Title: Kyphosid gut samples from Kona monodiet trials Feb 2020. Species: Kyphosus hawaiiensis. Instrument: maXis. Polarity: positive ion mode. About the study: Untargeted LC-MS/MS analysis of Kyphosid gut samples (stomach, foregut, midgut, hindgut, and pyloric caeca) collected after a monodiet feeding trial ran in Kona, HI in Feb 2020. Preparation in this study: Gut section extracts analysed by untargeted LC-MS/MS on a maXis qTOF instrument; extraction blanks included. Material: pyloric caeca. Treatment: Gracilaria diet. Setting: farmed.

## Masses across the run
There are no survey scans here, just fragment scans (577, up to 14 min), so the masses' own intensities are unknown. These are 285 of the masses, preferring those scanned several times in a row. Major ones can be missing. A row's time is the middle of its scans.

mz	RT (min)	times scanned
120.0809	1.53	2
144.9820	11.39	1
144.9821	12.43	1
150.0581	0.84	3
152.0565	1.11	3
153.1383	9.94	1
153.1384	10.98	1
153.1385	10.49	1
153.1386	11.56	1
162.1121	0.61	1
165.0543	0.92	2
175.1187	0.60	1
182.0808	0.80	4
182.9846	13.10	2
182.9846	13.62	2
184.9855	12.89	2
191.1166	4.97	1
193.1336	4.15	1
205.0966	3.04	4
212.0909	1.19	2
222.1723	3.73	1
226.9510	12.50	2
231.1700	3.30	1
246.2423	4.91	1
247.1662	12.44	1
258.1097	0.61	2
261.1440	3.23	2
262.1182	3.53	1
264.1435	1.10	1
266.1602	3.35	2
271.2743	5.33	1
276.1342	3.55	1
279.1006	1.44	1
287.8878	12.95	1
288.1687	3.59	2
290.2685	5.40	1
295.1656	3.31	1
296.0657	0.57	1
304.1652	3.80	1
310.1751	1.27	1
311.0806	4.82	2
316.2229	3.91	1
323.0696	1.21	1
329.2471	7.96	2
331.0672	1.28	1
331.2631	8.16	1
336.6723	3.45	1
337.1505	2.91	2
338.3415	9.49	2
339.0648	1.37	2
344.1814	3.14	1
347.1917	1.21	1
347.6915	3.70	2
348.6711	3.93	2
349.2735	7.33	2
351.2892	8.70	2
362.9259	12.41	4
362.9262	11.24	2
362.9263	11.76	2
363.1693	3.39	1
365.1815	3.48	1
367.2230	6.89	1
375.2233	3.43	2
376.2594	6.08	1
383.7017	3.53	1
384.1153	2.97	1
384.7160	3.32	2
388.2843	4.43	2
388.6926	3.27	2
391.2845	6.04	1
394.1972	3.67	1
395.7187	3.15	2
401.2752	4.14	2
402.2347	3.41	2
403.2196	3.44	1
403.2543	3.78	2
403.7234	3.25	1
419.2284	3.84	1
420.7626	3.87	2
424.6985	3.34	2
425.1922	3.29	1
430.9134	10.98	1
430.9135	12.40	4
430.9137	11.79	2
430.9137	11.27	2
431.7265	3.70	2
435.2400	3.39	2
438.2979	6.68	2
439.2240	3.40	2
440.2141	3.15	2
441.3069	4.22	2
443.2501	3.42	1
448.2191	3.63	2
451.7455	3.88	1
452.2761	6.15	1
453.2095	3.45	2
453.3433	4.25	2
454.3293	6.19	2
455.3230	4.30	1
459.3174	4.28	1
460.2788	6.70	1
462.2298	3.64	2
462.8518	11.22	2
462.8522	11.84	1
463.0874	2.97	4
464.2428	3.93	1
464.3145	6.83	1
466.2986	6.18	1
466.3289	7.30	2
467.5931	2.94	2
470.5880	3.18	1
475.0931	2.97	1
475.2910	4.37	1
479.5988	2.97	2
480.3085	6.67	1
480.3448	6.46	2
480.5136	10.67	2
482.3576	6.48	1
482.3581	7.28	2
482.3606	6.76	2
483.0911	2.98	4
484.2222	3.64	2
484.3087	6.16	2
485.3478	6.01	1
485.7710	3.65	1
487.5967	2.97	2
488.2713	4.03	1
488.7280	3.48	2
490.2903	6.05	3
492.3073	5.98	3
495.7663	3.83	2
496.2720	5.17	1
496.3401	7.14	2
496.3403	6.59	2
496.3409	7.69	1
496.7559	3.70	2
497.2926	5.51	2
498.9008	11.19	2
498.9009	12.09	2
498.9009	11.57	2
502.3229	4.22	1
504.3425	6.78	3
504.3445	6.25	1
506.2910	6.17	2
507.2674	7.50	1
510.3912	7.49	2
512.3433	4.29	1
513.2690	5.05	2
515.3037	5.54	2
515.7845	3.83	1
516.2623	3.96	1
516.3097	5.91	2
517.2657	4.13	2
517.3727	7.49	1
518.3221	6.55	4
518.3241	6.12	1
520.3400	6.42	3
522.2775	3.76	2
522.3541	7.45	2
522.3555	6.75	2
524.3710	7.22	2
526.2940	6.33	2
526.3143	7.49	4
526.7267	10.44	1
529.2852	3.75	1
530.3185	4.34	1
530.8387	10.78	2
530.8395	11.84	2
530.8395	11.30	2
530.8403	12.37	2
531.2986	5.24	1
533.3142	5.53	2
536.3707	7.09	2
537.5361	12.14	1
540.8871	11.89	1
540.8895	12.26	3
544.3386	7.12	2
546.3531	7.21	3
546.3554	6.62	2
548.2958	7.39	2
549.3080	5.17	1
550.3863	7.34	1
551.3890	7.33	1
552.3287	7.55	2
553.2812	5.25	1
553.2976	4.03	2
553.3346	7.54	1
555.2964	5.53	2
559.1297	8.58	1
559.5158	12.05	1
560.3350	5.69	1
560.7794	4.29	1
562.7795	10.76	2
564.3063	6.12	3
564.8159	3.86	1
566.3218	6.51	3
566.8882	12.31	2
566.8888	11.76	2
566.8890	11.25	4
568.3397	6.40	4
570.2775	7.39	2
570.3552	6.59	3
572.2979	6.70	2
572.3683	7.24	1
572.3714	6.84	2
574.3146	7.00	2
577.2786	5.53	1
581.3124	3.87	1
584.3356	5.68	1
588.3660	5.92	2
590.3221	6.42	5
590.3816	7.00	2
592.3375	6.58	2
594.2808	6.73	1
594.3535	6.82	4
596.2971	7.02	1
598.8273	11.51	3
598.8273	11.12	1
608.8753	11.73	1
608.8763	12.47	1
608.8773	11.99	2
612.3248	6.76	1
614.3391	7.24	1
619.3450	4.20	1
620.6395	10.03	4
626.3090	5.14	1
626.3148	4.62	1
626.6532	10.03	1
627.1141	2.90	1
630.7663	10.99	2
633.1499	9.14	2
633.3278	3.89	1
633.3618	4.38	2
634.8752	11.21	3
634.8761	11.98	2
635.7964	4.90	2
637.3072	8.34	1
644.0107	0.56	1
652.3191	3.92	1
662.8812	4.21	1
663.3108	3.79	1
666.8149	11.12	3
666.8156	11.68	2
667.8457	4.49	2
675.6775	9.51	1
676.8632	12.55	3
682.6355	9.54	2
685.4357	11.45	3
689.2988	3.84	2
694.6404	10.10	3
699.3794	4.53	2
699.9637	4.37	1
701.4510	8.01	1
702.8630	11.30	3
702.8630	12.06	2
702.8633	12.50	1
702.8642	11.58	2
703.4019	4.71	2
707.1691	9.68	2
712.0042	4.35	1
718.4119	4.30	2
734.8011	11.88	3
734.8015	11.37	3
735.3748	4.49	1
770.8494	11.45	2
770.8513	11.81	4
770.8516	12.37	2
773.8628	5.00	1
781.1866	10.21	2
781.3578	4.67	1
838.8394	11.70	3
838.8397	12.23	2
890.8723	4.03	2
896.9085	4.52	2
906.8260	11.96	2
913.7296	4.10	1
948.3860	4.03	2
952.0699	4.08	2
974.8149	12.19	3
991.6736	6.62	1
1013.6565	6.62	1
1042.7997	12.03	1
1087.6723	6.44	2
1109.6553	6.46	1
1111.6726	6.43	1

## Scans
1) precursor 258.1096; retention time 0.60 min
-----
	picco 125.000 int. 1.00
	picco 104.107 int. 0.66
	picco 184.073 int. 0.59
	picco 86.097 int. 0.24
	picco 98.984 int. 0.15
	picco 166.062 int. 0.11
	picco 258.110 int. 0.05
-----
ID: Level 2: Glycero-3-phosphocholine | C8H20NO6P | [M+H]+ | [N+](C)(C)(C)CCOP(=O)([O-])OCC(O)CO. Class: Lipids and lipid-like molecules / Glycerophospholipids.
Assigned peaks: m/z 86.097 C5H12N+; m/z 98.984 H4O4P+; m/z 104.107 C5H14NO+ choline; m/z 125.000 C2H6O4P+; m/z 166.062 C5H13NO3P+ from *P(=O)([O-])OCC[N+](C)(C)C; m/z 184.073 C5H15NO4P+ phosphocholine head group; m/z 258.110 precursor

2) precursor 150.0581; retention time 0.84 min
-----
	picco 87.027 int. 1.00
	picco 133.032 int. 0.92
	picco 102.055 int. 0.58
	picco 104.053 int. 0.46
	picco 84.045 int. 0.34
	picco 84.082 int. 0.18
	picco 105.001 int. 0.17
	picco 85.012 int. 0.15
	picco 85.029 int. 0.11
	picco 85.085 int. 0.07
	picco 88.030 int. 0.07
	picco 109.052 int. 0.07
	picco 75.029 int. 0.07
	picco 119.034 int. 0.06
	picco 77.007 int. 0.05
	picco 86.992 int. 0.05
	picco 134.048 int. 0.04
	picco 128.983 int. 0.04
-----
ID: Tentatively Methionine, CSCCC(N)C(=O)O (C5H11NO2S, [M+H]+). Confidence 0.62. Likely class: Carboxylic acids and derivatives.
Assigned peaks: m/z 84.045 C4H6NO+; m/z 84.082 C5H10N+ (loss of H2O2S); m/z 85.012 C4H5S+; m/z 85.029 C4H5O2+; m/z 87.027 C4H7S+ (loss of CH5NO2); m/z 102.055 C4H8NO2+ (loss of CH4S); m/z 104.053 C4H10NS+ (loss of CH2O2); m/z 105.001 C3H5O2S+ (loss of C2H7N); m/z 133.032 C5H9O2S+ (loss of NH3)
Possible structures for C5H11NO2S [M+H]+ (probability): Methionine, CSCCC(N)C(=O)O (0.62); something else (0.38)

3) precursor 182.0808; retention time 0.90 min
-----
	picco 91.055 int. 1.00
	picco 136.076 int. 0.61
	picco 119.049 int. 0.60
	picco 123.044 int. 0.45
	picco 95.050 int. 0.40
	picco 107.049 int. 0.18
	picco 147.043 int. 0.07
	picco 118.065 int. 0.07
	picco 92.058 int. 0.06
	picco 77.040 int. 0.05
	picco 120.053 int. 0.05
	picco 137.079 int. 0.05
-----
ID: [M+H]+, C9H11NO3, NC(Cc1ccc(O)cc1)C(=O)O, Tyrosine [level 2].
Assigned peaks: m/z 91.055 C7H7+ benzyl/tropylium; m/z 95.050 C6H7O+ from *c1ccc(O)cc1; m/z 107.049 C7H7O+ hydroxybenzyl; m/z 118.065 C8H8N+ (loss of CH2O2 + H2O); m/z 119.049 C8H7O+ (loss of CH5NO2); m/z 123.044 C7H7O2+ (loss of C2H5NO); m/z 136.076 C8H10NO+ tyrosine immonium; m/z 147.043 C9H7O2+ (loss of H2O + NH3)

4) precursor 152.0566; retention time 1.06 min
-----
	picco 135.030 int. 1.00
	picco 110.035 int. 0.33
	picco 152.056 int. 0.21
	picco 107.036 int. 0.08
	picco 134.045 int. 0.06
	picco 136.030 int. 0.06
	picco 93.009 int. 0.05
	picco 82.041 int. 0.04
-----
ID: Putatively guanine (C5H5N5O, [M+H]+): Nc1nc(=O)c2[nH]cnc2[nH]1 Ambiguous: Isoguanine (Nc1nc(=O)[nH]c2nc[nH]c12) fits too.
Assigned peaks: m/z 110.035 C4H4N3O+ (loss of CH2N2); m/z 134.045 C5H4N5+ (loss of H2O); m/z 135.030 C5H3N4O+ (loss of NH3); m/z 152.056 precursor

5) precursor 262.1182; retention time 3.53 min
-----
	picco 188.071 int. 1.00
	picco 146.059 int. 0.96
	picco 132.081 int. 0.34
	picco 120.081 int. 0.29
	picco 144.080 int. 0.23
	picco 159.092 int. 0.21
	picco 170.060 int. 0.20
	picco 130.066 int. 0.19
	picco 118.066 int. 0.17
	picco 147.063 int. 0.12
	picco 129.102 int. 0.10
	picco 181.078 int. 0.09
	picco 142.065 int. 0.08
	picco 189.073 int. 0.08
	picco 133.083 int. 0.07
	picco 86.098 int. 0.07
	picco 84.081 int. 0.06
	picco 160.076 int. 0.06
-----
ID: Likely Glycyl-tryptophan, NCC(=O)NC(Cc1c[nH]c2ccccc12)C(=O)O or a close isomer (C13H15N3O3, [M+H]+). Confidence 0.71.
Assigned peaks: m/z 84.081 C5H10N+; m/z 86.098 C5H12N+; m/z 118.066 C8H8N+; m/z 120.081 C8H10N+; m/z 130.066 C9H8N+; m/z 132.081 C9H10N+; m/z 142.065 C10H8N+; m/z 144.080 C10H10N+; m/z 146.059 C9H8NO+; m/z 159.092 C10H11N2+; m/z 160.076 C10H10NO+; m/z 170.060 C11H8NO+ (loss of C2H8N2O2); m/z 188.071 C11H10NO2+ (loss of C2H6N2O)

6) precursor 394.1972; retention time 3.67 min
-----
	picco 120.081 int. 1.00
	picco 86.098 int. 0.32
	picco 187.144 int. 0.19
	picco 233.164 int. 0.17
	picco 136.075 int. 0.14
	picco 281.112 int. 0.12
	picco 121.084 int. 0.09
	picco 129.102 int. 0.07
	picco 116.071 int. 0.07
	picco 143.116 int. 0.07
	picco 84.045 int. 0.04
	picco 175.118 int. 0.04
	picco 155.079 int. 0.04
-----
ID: Likely Glu-Val-Phe, CC(C)C(NC(=O)C(N)CCC(=O)O)C(=O)NC(Cc1ccccc1)C(=O)O or a close isomer (C19H27N3O6, [M+H]+). This scan alone may not settle the call. Confidence 0.84.
Assigned peaks: m/z 84.045 C4H6NO+; m/z 86.098 C5H12N+; m/z 116.071 C5H10NO2+; m/z 120.081 C8H10N+; m/z 129.102 C6H13N2O+; m/z 136.075 C8H10NO+; m/z 187.144 C9H19N2O2+; m/z 281.112 C13H17N2O5+

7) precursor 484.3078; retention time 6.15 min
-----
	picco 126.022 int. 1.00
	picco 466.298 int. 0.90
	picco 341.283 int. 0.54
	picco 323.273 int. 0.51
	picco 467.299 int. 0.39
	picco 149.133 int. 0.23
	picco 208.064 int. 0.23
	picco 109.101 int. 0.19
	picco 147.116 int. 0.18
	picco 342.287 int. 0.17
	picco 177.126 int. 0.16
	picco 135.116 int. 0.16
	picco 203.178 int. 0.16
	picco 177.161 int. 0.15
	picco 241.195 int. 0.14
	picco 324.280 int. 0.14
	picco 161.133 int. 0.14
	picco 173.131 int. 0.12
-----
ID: Level 2: Taurolithocholic acid | C26H45NO5S | [M+H]+ | CC(CCC(=O)NCCS(=O)(=O)O)C1CCC2C3CCC4CC(O)CCC4(C)C3CCC12C The spectrum does not separate it from CC(CCC(=O)NCCS(=O)(=O)O)C1CCC2C3CCC4CCCCC4(C)C3CC(O)C12C.
Assigned peaks: m/z 109.101 C8H13+; m/z 126.022 C2H8NO3S+; m/z 135.116 C10H15+; m/z 149.133 C11H17+; m/z 161.133 C12H17+; m/z 208.064 C7H14NO4S+; m/z 241.195 C18H25+; m/z 323.273 C24H35+; m/z 324.280 C24H36+•; m/z 341.283 C24H37O+; m/z 466.298 C26H44NO4S+ (loss of H2O)

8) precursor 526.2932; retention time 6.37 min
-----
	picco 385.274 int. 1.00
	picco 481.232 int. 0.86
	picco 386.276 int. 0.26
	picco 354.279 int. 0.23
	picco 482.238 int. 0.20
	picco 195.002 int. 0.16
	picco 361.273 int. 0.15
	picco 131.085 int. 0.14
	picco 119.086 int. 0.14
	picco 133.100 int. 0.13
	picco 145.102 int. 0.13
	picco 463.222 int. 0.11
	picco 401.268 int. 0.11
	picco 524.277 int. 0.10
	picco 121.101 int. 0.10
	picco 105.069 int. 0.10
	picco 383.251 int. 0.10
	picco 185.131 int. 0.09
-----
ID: Probably LPE 22:6, C27H44NO7P, as [M+H]+. Confidence 0.83.
Assigned peaks: m/z 105.069 C8H9+; m/z 119.086 C9H11+; m/z 121.101 C9H13+; m/z 131.085 C10H11+; m/z 145.102 C11H13+; m/z 361.273 C23H37O3+; m/z 385.274 C25H37O3+

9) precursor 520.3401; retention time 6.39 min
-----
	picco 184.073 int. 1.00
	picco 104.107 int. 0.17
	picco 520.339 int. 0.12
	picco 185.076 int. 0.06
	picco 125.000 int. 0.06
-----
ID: LPC 18:2, C26H50NO7P, [M+H]+; lysophosphatidylcholine by its class-specific fragments.
Assigned peaks: m/z 104.107 C5H14NO+; m/z 125.000 C2H6O4P+; m/z 184.073 C5H15NO4P+; m/z 520.339 precursor

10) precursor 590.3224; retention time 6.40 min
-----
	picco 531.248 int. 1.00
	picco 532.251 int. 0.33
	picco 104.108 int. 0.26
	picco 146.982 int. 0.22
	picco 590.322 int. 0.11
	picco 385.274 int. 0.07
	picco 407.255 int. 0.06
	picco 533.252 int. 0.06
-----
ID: Tentatively the lipid LPC 22:6 (C30H50NO7P, [M+Na]+). Confidence 0.63.
Assigned peaks: m/z 104.108 C5H14NO+; m/z 146.982 C2H5NaO4P+; m/z 385.274 C25H37O3+; m/z 531.248 C27H41NaO7P+ (loss of C3H9N); m/z 590.322 precursor

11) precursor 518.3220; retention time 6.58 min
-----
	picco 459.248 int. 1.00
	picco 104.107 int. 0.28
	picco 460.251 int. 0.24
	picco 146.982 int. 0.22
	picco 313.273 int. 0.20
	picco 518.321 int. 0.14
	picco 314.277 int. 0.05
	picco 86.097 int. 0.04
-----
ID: C24H50NO7P, [M+Na]+: LPC 16:0 or an isomer (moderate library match).
Assigned peaks: m/z 86.097 C5H12N+; m/z 104.107 C5H14NO+; m/z 146.982 C2H5NaO4P+; m/z 313.273 C19H37O3+; m/z 459.248 C21H41NaO7P+ (loss of C3H9N); m/z 518.321 precursor

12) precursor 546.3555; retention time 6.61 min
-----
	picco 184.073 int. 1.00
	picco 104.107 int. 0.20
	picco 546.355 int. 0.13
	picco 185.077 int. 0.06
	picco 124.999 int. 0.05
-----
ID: [M+H]+ of LPC 20:3, C28H52NO7P (rule-based lipid annotation).
Assigned peaks: m/z 104.107 C5H14NO+; m/z 124.999 C2H6O4P+; m/z 184.073 C5H15NO4P+; m/z 546.355 precursor

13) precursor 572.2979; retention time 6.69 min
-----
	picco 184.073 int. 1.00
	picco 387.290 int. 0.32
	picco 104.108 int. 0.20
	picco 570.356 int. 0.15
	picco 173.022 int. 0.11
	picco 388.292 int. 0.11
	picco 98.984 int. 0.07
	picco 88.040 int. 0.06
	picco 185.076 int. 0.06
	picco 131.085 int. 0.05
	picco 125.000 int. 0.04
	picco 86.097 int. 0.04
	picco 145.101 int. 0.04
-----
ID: Tentatively the lipid LPS 22:5 (C28H46NO9P, [M+H]+). Confidence 0.55.
Assigned peaks: m/z 86.097 C5H12N+; m/z 88.040 C3H6NO2+; m/z 98.984 H4O4P+; m/z 104.108 C5H14NO+; m/z 125.000 C2H6O4P+; m/z 131.085 C10H11+; m/z 145.101 C11H13+; m/z 173.022 C3H10O6P+; m/z 184.073 C5H15NO4P+; m/z 387.290 C25H39O3+

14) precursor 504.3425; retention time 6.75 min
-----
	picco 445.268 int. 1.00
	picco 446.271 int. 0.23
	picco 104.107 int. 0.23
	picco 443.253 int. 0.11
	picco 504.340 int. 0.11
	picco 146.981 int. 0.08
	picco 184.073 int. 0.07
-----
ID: Tentatively the lipid LPC O-16:0 (C24H52NO6P, [M+Na]+). Confidence 0.62.
Assigned peaks: m/z 104.107 C5H14NO+; m/z 445.268 C21H43NaO6P+ (loss of C3H9N)

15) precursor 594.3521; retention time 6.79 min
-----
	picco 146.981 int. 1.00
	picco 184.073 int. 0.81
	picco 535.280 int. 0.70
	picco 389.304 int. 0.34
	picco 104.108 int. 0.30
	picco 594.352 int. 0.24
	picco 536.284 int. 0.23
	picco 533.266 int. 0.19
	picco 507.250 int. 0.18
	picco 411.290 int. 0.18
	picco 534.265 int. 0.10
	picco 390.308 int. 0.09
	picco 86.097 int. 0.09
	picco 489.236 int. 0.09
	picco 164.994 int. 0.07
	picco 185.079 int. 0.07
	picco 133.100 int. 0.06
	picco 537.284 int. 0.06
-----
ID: Probably LPC 22:4, C30H54NO7P, as [M+Na]+. Confidence 0.85.
Assigned peaks: m/z 86.097 C5H12N+; m/z 104.108 C5H14NO+; m/z 146.981 C2H5NaO4P+; m/z 411.290 C27H39O3+; m/z 507.250 C25H41NaO7P+ (loss of C5H13N); m/z 535.280 C27H45NaO7P+ (loss of C3H9N); m/z 594.352 precursor

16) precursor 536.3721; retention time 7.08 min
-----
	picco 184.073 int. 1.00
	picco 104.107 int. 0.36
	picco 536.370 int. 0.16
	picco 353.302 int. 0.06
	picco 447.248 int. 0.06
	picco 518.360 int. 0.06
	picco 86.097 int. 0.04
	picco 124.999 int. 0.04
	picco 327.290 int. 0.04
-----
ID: Level 3: LPC 19:1 | C27H54NO7P | [M+H]+. The chain is known only by its carbons and double bonds.
Assigned peaks: m/z 86.097 C5H12N+; m/z 104.107 C5H14NO+; m/z 184.073 C5H15NO4P+; m/z 327.290 C20H39O3+; m/z 518.360 C27H53NO6P+ (loss of H2O); m/z 536.370 precursor

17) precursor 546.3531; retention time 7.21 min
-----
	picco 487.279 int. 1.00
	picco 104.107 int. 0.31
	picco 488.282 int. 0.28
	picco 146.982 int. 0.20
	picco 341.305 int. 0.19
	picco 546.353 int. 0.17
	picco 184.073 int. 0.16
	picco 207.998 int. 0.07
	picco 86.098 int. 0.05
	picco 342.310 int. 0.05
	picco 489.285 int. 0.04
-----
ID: LPC 18:0, C26H54NO7P, [M+Na]+ (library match). (lysophosphatidylcholine).
Assigned peaks: m/z 104.107 C5H14NO+; m/z 146.982 C2H5NaO4P+; m/z 341.305 C21H41O3+; m/z 487.279 C23H45NaO7P+ (loss of C3H9N); m/z 546.353 precursor

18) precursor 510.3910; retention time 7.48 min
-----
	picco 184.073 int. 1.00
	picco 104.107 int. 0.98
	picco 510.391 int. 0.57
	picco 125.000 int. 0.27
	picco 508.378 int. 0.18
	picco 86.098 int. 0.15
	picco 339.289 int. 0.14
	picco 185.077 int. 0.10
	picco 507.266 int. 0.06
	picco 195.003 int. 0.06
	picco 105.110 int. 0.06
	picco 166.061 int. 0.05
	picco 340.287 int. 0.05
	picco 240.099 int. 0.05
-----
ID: Probably LPC O-18:0, C26H56NO6P, as [M+H]+. Confidence 0.76.
Assigned peaks: m/z 104.107 C5H14NO+; m/z 125.000 C2H6O4P+; m/z 184.073 C5H15NO4P+; m/z 510.391 precursor

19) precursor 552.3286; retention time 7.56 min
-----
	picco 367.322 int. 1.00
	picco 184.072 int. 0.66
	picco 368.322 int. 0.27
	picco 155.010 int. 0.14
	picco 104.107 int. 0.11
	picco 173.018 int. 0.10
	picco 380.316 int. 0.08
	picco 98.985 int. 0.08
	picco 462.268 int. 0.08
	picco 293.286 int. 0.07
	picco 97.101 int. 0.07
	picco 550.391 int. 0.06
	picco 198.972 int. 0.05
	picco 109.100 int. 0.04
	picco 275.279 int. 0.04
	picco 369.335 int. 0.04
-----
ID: Tentatively the lipid LPS 20:1 (C26H50NO9P, [M+H]+). Confidence 0.61.
Assigned peaks: m/z 97.101 C7H13+; m/z 98.985 H4O4P+; m/z 104.107 C5H14NO+; m/z 109.100 C8H13+; m/z 155.010 C3H8O5P+; m/z 367.322 C23H43O3+; m/z 380.316 C23H42NO3+

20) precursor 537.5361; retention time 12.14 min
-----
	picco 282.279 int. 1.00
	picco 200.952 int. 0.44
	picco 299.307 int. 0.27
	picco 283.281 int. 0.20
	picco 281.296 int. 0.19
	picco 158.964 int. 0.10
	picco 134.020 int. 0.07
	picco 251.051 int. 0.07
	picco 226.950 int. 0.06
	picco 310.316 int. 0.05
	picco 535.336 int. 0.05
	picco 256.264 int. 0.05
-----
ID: [M+H]+ of C34H68N2O2; a weak lead is N-[2-(hexadecanoylamino)ethyl]hexadecanamide, CCCCCCCCCCCCCCCC(=O)NCCNC(=O)CCCCCCCCCCCCCCC or something close to it. This scan alone may not settle the call. Confidence 0.61.
Assigned peaks: m/z 256.264 C16H34NO+; m/z 281.296 C18H37N2+; m/z 282.279 C18H36NO+; m/z 299.307 C18H39N2O+

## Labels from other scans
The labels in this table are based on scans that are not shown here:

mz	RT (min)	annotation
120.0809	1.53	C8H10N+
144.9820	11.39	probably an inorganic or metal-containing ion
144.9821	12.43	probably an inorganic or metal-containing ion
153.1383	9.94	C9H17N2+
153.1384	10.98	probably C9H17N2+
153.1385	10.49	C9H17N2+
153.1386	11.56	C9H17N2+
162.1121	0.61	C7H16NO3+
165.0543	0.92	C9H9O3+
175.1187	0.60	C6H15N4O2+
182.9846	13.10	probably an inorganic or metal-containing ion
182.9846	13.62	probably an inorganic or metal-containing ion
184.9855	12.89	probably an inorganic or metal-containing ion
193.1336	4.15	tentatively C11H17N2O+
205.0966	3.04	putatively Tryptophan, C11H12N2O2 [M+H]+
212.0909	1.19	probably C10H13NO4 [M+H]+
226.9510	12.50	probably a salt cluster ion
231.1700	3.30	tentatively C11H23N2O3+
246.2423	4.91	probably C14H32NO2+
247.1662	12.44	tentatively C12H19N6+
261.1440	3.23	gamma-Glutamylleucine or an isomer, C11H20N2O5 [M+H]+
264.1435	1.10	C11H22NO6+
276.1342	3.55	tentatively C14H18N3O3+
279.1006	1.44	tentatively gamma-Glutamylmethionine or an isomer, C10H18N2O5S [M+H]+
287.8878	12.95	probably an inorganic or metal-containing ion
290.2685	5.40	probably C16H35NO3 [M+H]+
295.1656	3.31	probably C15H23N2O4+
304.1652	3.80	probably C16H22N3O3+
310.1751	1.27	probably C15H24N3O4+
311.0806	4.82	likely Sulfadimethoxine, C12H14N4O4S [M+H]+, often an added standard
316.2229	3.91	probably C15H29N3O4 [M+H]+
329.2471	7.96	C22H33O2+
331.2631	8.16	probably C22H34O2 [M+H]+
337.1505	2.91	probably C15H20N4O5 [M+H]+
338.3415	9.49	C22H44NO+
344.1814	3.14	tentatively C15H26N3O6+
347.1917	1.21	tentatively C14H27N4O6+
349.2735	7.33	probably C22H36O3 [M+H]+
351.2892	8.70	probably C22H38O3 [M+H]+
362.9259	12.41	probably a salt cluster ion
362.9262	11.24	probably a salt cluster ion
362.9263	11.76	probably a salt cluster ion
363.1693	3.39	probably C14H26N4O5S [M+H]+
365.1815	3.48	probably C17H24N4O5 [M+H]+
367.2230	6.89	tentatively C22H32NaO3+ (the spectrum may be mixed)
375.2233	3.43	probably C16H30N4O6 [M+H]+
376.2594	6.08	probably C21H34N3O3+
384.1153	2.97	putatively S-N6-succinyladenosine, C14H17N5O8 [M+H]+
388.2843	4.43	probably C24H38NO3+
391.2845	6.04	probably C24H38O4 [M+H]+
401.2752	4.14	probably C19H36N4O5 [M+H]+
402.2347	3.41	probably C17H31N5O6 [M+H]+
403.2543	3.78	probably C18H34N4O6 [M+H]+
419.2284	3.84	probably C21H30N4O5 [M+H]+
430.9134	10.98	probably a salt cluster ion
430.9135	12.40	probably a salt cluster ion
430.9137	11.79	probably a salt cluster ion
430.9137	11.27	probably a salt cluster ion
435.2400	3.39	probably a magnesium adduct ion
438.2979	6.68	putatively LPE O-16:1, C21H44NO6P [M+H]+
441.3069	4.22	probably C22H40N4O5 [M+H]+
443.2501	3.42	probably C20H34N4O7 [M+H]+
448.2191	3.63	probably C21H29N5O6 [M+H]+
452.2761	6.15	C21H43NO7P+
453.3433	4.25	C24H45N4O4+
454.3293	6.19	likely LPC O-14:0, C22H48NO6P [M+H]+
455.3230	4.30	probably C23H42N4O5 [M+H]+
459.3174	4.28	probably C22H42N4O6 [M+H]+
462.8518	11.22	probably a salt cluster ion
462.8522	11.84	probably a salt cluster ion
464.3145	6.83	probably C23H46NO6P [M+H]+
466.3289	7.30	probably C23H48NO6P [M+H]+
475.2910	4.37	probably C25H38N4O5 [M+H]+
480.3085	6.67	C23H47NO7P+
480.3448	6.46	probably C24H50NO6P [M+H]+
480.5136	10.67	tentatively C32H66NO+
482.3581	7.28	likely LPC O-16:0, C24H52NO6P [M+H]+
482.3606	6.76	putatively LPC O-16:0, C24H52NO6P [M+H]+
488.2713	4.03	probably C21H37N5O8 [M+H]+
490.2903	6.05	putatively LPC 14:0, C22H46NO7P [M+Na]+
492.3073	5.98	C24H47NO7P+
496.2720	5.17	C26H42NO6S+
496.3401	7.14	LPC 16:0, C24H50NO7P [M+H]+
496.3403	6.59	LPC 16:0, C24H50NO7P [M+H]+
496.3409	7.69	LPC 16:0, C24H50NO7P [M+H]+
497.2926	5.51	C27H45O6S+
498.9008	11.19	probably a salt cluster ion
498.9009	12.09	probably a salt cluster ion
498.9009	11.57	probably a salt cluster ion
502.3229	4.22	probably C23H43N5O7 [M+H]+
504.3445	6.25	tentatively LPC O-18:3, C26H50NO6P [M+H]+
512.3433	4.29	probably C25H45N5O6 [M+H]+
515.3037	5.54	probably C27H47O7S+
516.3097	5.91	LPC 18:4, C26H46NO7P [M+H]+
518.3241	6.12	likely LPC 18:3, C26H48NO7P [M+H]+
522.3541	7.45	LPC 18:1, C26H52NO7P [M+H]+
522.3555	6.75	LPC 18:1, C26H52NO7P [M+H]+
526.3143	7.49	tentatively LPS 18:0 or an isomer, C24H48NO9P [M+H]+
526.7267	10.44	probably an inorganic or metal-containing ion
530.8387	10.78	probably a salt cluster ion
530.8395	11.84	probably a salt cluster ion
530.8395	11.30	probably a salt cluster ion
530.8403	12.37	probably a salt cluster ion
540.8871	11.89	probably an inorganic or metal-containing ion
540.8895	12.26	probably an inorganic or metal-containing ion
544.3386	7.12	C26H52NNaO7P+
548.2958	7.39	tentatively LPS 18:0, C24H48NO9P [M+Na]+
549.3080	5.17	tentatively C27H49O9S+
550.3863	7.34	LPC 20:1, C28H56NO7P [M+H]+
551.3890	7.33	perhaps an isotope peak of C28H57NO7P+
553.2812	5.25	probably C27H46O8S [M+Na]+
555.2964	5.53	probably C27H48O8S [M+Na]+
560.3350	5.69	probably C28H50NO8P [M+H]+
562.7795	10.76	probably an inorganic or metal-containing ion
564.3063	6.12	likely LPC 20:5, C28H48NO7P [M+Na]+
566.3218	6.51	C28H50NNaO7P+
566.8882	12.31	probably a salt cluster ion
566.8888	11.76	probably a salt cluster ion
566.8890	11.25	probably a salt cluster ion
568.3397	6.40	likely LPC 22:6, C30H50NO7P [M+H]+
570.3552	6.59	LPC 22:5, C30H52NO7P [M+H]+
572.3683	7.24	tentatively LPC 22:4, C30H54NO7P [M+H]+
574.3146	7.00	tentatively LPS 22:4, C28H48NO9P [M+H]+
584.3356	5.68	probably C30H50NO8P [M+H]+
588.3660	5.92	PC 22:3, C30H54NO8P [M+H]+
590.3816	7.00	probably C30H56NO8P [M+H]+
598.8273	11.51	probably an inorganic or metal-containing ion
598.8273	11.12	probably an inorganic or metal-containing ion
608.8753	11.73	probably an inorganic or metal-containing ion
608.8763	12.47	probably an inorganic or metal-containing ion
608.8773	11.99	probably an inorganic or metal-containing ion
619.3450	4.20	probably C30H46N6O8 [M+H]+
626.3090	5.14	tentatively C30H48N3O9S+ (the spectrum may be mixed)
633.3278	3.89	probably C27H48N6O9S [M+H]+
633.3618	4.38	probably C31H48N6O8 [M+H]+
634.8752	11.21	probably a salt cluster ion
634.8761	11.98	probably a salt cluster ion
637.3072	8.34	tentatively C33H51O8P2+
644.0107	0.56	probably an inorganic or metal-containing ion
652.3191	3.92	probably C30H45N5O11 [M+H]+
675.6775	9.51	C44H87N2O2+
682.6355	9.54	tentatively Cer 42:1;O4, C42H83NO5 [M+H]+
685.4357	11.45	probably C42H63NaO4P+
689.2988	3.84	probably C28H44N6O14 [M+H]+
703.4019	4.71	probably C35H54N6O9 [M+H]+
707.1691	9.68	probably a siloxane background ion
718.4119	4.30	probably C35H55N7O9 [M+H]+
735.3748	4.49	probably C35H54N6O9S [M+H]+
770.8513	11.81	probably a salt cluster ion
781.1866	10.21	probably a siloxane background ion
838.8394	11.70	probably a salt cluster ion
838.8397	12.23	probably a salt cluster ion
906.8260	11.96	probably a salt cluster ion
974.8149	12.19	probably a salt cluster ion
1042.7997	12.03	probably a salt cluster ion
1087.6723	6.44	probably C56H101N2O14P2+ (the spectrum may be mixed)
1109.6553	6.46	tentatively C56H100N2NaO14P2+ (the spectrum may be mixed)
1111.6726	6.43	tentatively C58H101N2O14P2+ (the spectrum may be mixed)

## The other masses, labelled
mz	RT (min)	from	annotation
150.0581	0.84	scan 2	tentatively Methionine, C5H11NO2S [M+H]+
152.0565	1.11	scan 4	putatively guanine or an isomer, C5H5N5O [M+H]+
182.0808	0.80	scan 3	putatively Tyrosine, C9H11NO3 [M+H]+
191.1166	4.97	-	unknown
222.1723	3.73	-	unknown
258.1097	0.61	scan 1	putatively Glycero-3-phosphocholine, C8H20NO6P [M+H]+
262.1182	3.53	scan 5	likely Glycyl-tryptophan or an isomer, C13H15N3O3 [M+H]+
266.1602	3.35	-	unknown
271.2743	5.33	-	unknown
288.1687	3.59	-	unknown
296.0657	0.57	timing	probably [M+K]+ of the molecule that gives 258.1097 (putatively Glycero-3-phosphocholine)
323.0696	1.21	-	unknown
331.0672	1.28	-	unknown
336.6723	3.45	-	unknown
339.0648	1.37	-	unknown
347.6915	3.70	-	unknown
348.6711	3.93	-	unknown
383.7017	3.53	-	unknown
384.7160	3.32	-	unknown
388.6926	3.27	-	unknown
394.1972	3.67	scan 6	likely Glu-Val-Phe or an isomer, C19H27N3O6 [M+H]+
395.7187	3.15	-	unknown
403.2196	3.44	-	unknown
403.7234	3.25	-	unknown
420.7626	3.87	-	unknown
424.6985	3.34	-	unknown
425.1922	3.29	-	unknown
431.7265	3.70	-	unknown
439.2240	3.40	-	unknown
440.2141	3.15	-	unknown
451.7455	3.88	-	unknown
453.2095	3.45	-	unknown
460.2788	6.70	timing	probably [M+Na]+ of the molecule that gives 438.2979 (putatively LPE O-16:1)
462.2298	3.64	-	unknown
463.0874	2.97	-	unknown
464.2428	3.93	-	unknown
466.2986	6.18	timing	probably [M+H-H2O]+ of the molecule that gives 484.3087 (putatively Taurolithocholic acid or an isomer)
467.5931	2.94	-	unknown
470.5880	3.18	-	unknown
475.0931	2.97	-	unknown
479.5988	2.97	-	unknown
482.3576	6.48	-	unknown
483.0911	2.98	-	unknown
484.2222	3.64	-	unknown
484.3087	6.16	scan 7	putatively Taurolithocholic acid or an isomer, C26H45NO5S [M+H]+
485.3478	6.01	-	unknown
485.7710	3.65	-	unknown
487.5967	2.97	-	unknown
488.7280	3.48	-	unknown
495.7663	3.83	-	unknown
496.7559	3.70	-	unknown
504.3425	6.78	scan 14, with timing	probably [M+Na]+ of the molecule that gives 482.3606 (putatively LPC O-16:0)
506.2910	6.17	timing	probably [M+Na]+ of the molecule that gives 484.3087 (putatively Taurolithocholic acid or an isomer)
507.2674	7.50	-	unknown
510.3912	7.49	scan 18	likely LPC O-18:0, C26H56NO6P [M+H]+
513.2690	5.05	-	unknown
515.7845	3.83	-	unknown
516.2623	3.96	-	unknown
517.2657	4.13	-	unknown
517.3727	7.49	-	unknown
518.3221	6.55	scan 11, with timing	probably [M+Na]+ of the molecule that gives 496.3403 (LPC 16:0)
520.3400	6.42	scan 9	LPC 18:2, C26H50NO7P [M+H]+
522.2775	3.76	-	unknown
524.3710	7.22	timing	probably [M+H]+ of the molecule that gives 546.3531 (putatively LPC 18:0)
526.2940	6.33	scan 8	likely LPE 22:6, C27H44NO7P [M+H]+
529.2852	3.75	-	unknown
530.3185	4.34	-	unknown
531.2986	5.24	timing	probably [M+H]+ of the molecule that gives 553.2812 (C27H46O8S)
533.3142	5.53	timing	probably [M+H]+ of the molecule that gives 555.2964 (C27H48O8S)
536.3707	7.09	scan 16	LPC 19:1, C27H54NO7P [M+H]+
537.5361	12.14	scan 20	tentatively N-[2-(hexadecanoylamino)ethyl]hexadecanamide or an isomer, C34H68N2O2 [M+H]+, usually a lab contaminant
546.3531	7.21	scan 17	putatively LPC 18:0, C26H54NO7P [M+Na]+
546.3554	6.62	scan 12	LPC 20:3, C28H52NO7P [M+H]+
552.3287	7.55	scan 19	tentatively LPS 20:1, C26H50NO9P [M+H]+
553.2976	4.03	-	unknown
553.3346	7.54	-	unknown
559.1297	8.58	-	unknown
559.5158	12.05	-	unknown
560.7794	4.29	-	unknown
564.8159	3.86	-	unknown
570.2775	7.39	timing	probably [M+2Na-H]+ of the molecule that gives 548.2958 (tentatively LPS 18:0)
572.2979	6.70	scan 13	tentatively LPS 22:5, C28H46NO9P [M+H]+
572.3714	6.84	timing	probably [M+H]+ of the molecule that gives 594.3535 (likely LPC 22:4)
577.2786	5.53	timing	probably [M+2Na-H]+ of the molecule that gives 555.2964 (C27H48O8S)
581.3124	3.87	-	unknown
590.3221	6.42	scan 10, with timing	probably [M+Na]+ of the molecule that gives 568.3397 (likely LPC 22:6)
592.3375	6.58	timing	probably [M+Na]+ of the molecule that gives 570.3552 (LPC 22:5)
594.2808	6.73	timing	probably [M+Na]+ of the molecule that gives 572.2979 (tentatively LPS 22:5)
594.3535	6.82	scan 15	likely LPC 22:4, C30H54NO7P [M+Na]+
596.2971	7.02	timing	probably [M+Na]+ of the molecule that gives 574.3146 (tentatively LPS 22:4)
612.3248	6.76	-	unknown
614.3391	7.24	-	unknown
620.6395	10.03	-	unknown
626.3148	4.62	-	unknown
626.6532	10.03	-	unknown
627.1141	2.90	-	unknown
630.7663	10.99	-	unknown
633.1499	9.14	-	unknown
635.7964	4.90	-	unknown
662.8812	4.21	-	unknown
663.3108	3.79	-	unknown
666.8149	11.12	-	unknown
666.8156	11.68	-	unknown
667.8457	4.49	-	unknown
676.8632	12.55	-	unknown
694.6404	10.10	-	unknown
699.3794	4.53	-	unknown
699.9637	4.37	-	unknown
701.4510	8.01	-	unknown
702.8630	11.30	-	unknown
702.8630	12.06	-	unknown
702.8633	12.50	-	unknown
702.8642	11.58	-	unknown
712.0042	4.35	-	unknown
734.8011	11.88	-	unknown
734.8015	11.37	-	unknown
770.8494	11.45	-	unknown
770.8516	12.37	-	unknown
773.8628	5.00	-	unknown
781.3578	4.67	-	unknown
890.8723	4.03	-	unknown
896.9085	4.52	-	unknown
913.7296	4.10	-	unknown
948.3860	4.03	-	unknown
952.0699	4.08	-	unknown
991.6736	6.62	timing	probably [2M+H]+ of the molecule that gives 496.3403 (LPC 16:0)
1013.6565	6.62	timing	probably [2M+Na]+ of the molecule that gives 496.3403 (LPC 16:0)

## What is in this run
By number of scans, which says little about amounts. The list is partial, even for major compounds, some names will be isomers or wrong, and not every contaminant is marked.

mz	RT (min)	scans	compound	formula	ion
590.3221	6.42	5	likely LPC 22:6	C30H50NO7P	probably [M+Na]+
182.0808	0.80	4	putatively Tyrosine	C9H11NO3	[M+H]+
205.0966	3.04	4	putatively Tryptophan	C11H12N2O2	[M+H]+
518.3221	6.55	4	LPC 16:0	C24H50NO7P	probably [M+Na]+
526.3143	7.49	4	tentatively LPS 18:0 or an isomer	C24H48NO9P	[M+H]+
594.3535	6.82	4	likely LPC 22:4	C30H54NO7P	[M+Na]+
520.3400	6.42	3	LPC 18:2	C26H50NO7P	[M+H]+
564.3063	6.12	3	likely LPC 20:5	C28H48NO7P	[M+Na]+
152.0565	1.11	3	putatively guanine or an isomer	C5H5N5O	[M+H]+
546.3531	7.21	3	putatively LPC 18:0	C26H54NO7P	[M+Na]+
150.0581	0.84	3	tentatively Methionine	C5H11NO2S	[M+H]+
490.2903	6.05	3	putatively LPC 14:0	C22H46NO7P	[M+Na]+
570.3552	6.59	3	LPC 22:5	C30H52NO7P	[M+H]+
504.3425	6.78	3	putatively LPC O-16:0	C24H52NO6P	probably [M+Na]+
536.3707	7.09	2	LPC 19:1	C27H54NO7P	[M+H]+
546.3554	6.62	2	LPC 20:3	C28H52NO7P	[M+H]+
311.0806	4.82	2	likely Sulfadimethoxine, often an added standard	C12H14N4O4S	[M+H]+
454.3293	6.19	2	likely LPC O-14:0	C22H48NO6P	[M+H]+
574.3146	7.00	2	tentatively LPS 22:4	C28H48NO9P	[M+H]+
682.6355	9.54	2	tentatively Cer 42:1;O4	C42H83NO5	[M+H]+
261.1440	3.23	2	gamma-Glutamylleucine or an isomer	C11H20N2O5	[M+H]+
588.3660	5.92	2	PC 22:3	C30H54NO8P	[M+H]+
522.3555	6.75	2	LPC 18:1	C26H52NO7P	[M+H]+
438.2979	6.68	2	putatively LPE O-16:1	C21H44NO6P	[M+H]+
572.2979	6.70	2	tentatively LPS 22:5	C28H46NO9P	[M+H]+
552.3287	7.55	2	tentatively LPS 20:1	C26H50NO9P	[M+H]+
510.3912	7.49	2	likely LPC O-18:0	C26H56NO6P	[M+H]+
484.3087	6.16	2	putatively Taurolithocholic acid or an isomer	C26H45NO5S	[M+H]+
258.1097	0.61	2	putatively Glycero-3-phosphocholine	C8H20NO6P	[M+H]+
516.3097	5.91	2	LPC 18:4	C26H46NO7P	[M+H]+
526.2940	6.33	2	likely LPE 22:6	C27H44NO7P	[M+H]+
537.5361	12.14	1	tentatively N-[2-(hexadecanoylamino)ethyl]hexadecanamide or an isomer, usually a lab contaminant	C34H68N2O2	[M+H]+
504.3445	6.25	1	tentatively LPC O-18:3	C26H50NO6P	[M+H]+
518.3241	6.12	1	likely LPC 18:3	C26H48NO7P	[M+H]+
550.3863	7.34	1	LPC 20:1	C28H56NO7P	[M+H]+
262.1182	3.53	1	likely Glycyl-tryptophan or an isomer	C13H15N3O3	[M+H]+
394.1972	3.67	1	likely Glu-Val-Phe or an isomer	C19H27N3O6	[M+H]+
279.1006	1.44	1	tentatively gamma-Glutamylmethionine or an isomer	C10H18N2O5S	[M+H]+
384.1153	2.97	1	putatively S-N6-succinyladenosine	C14H17N5O8	[M+H]+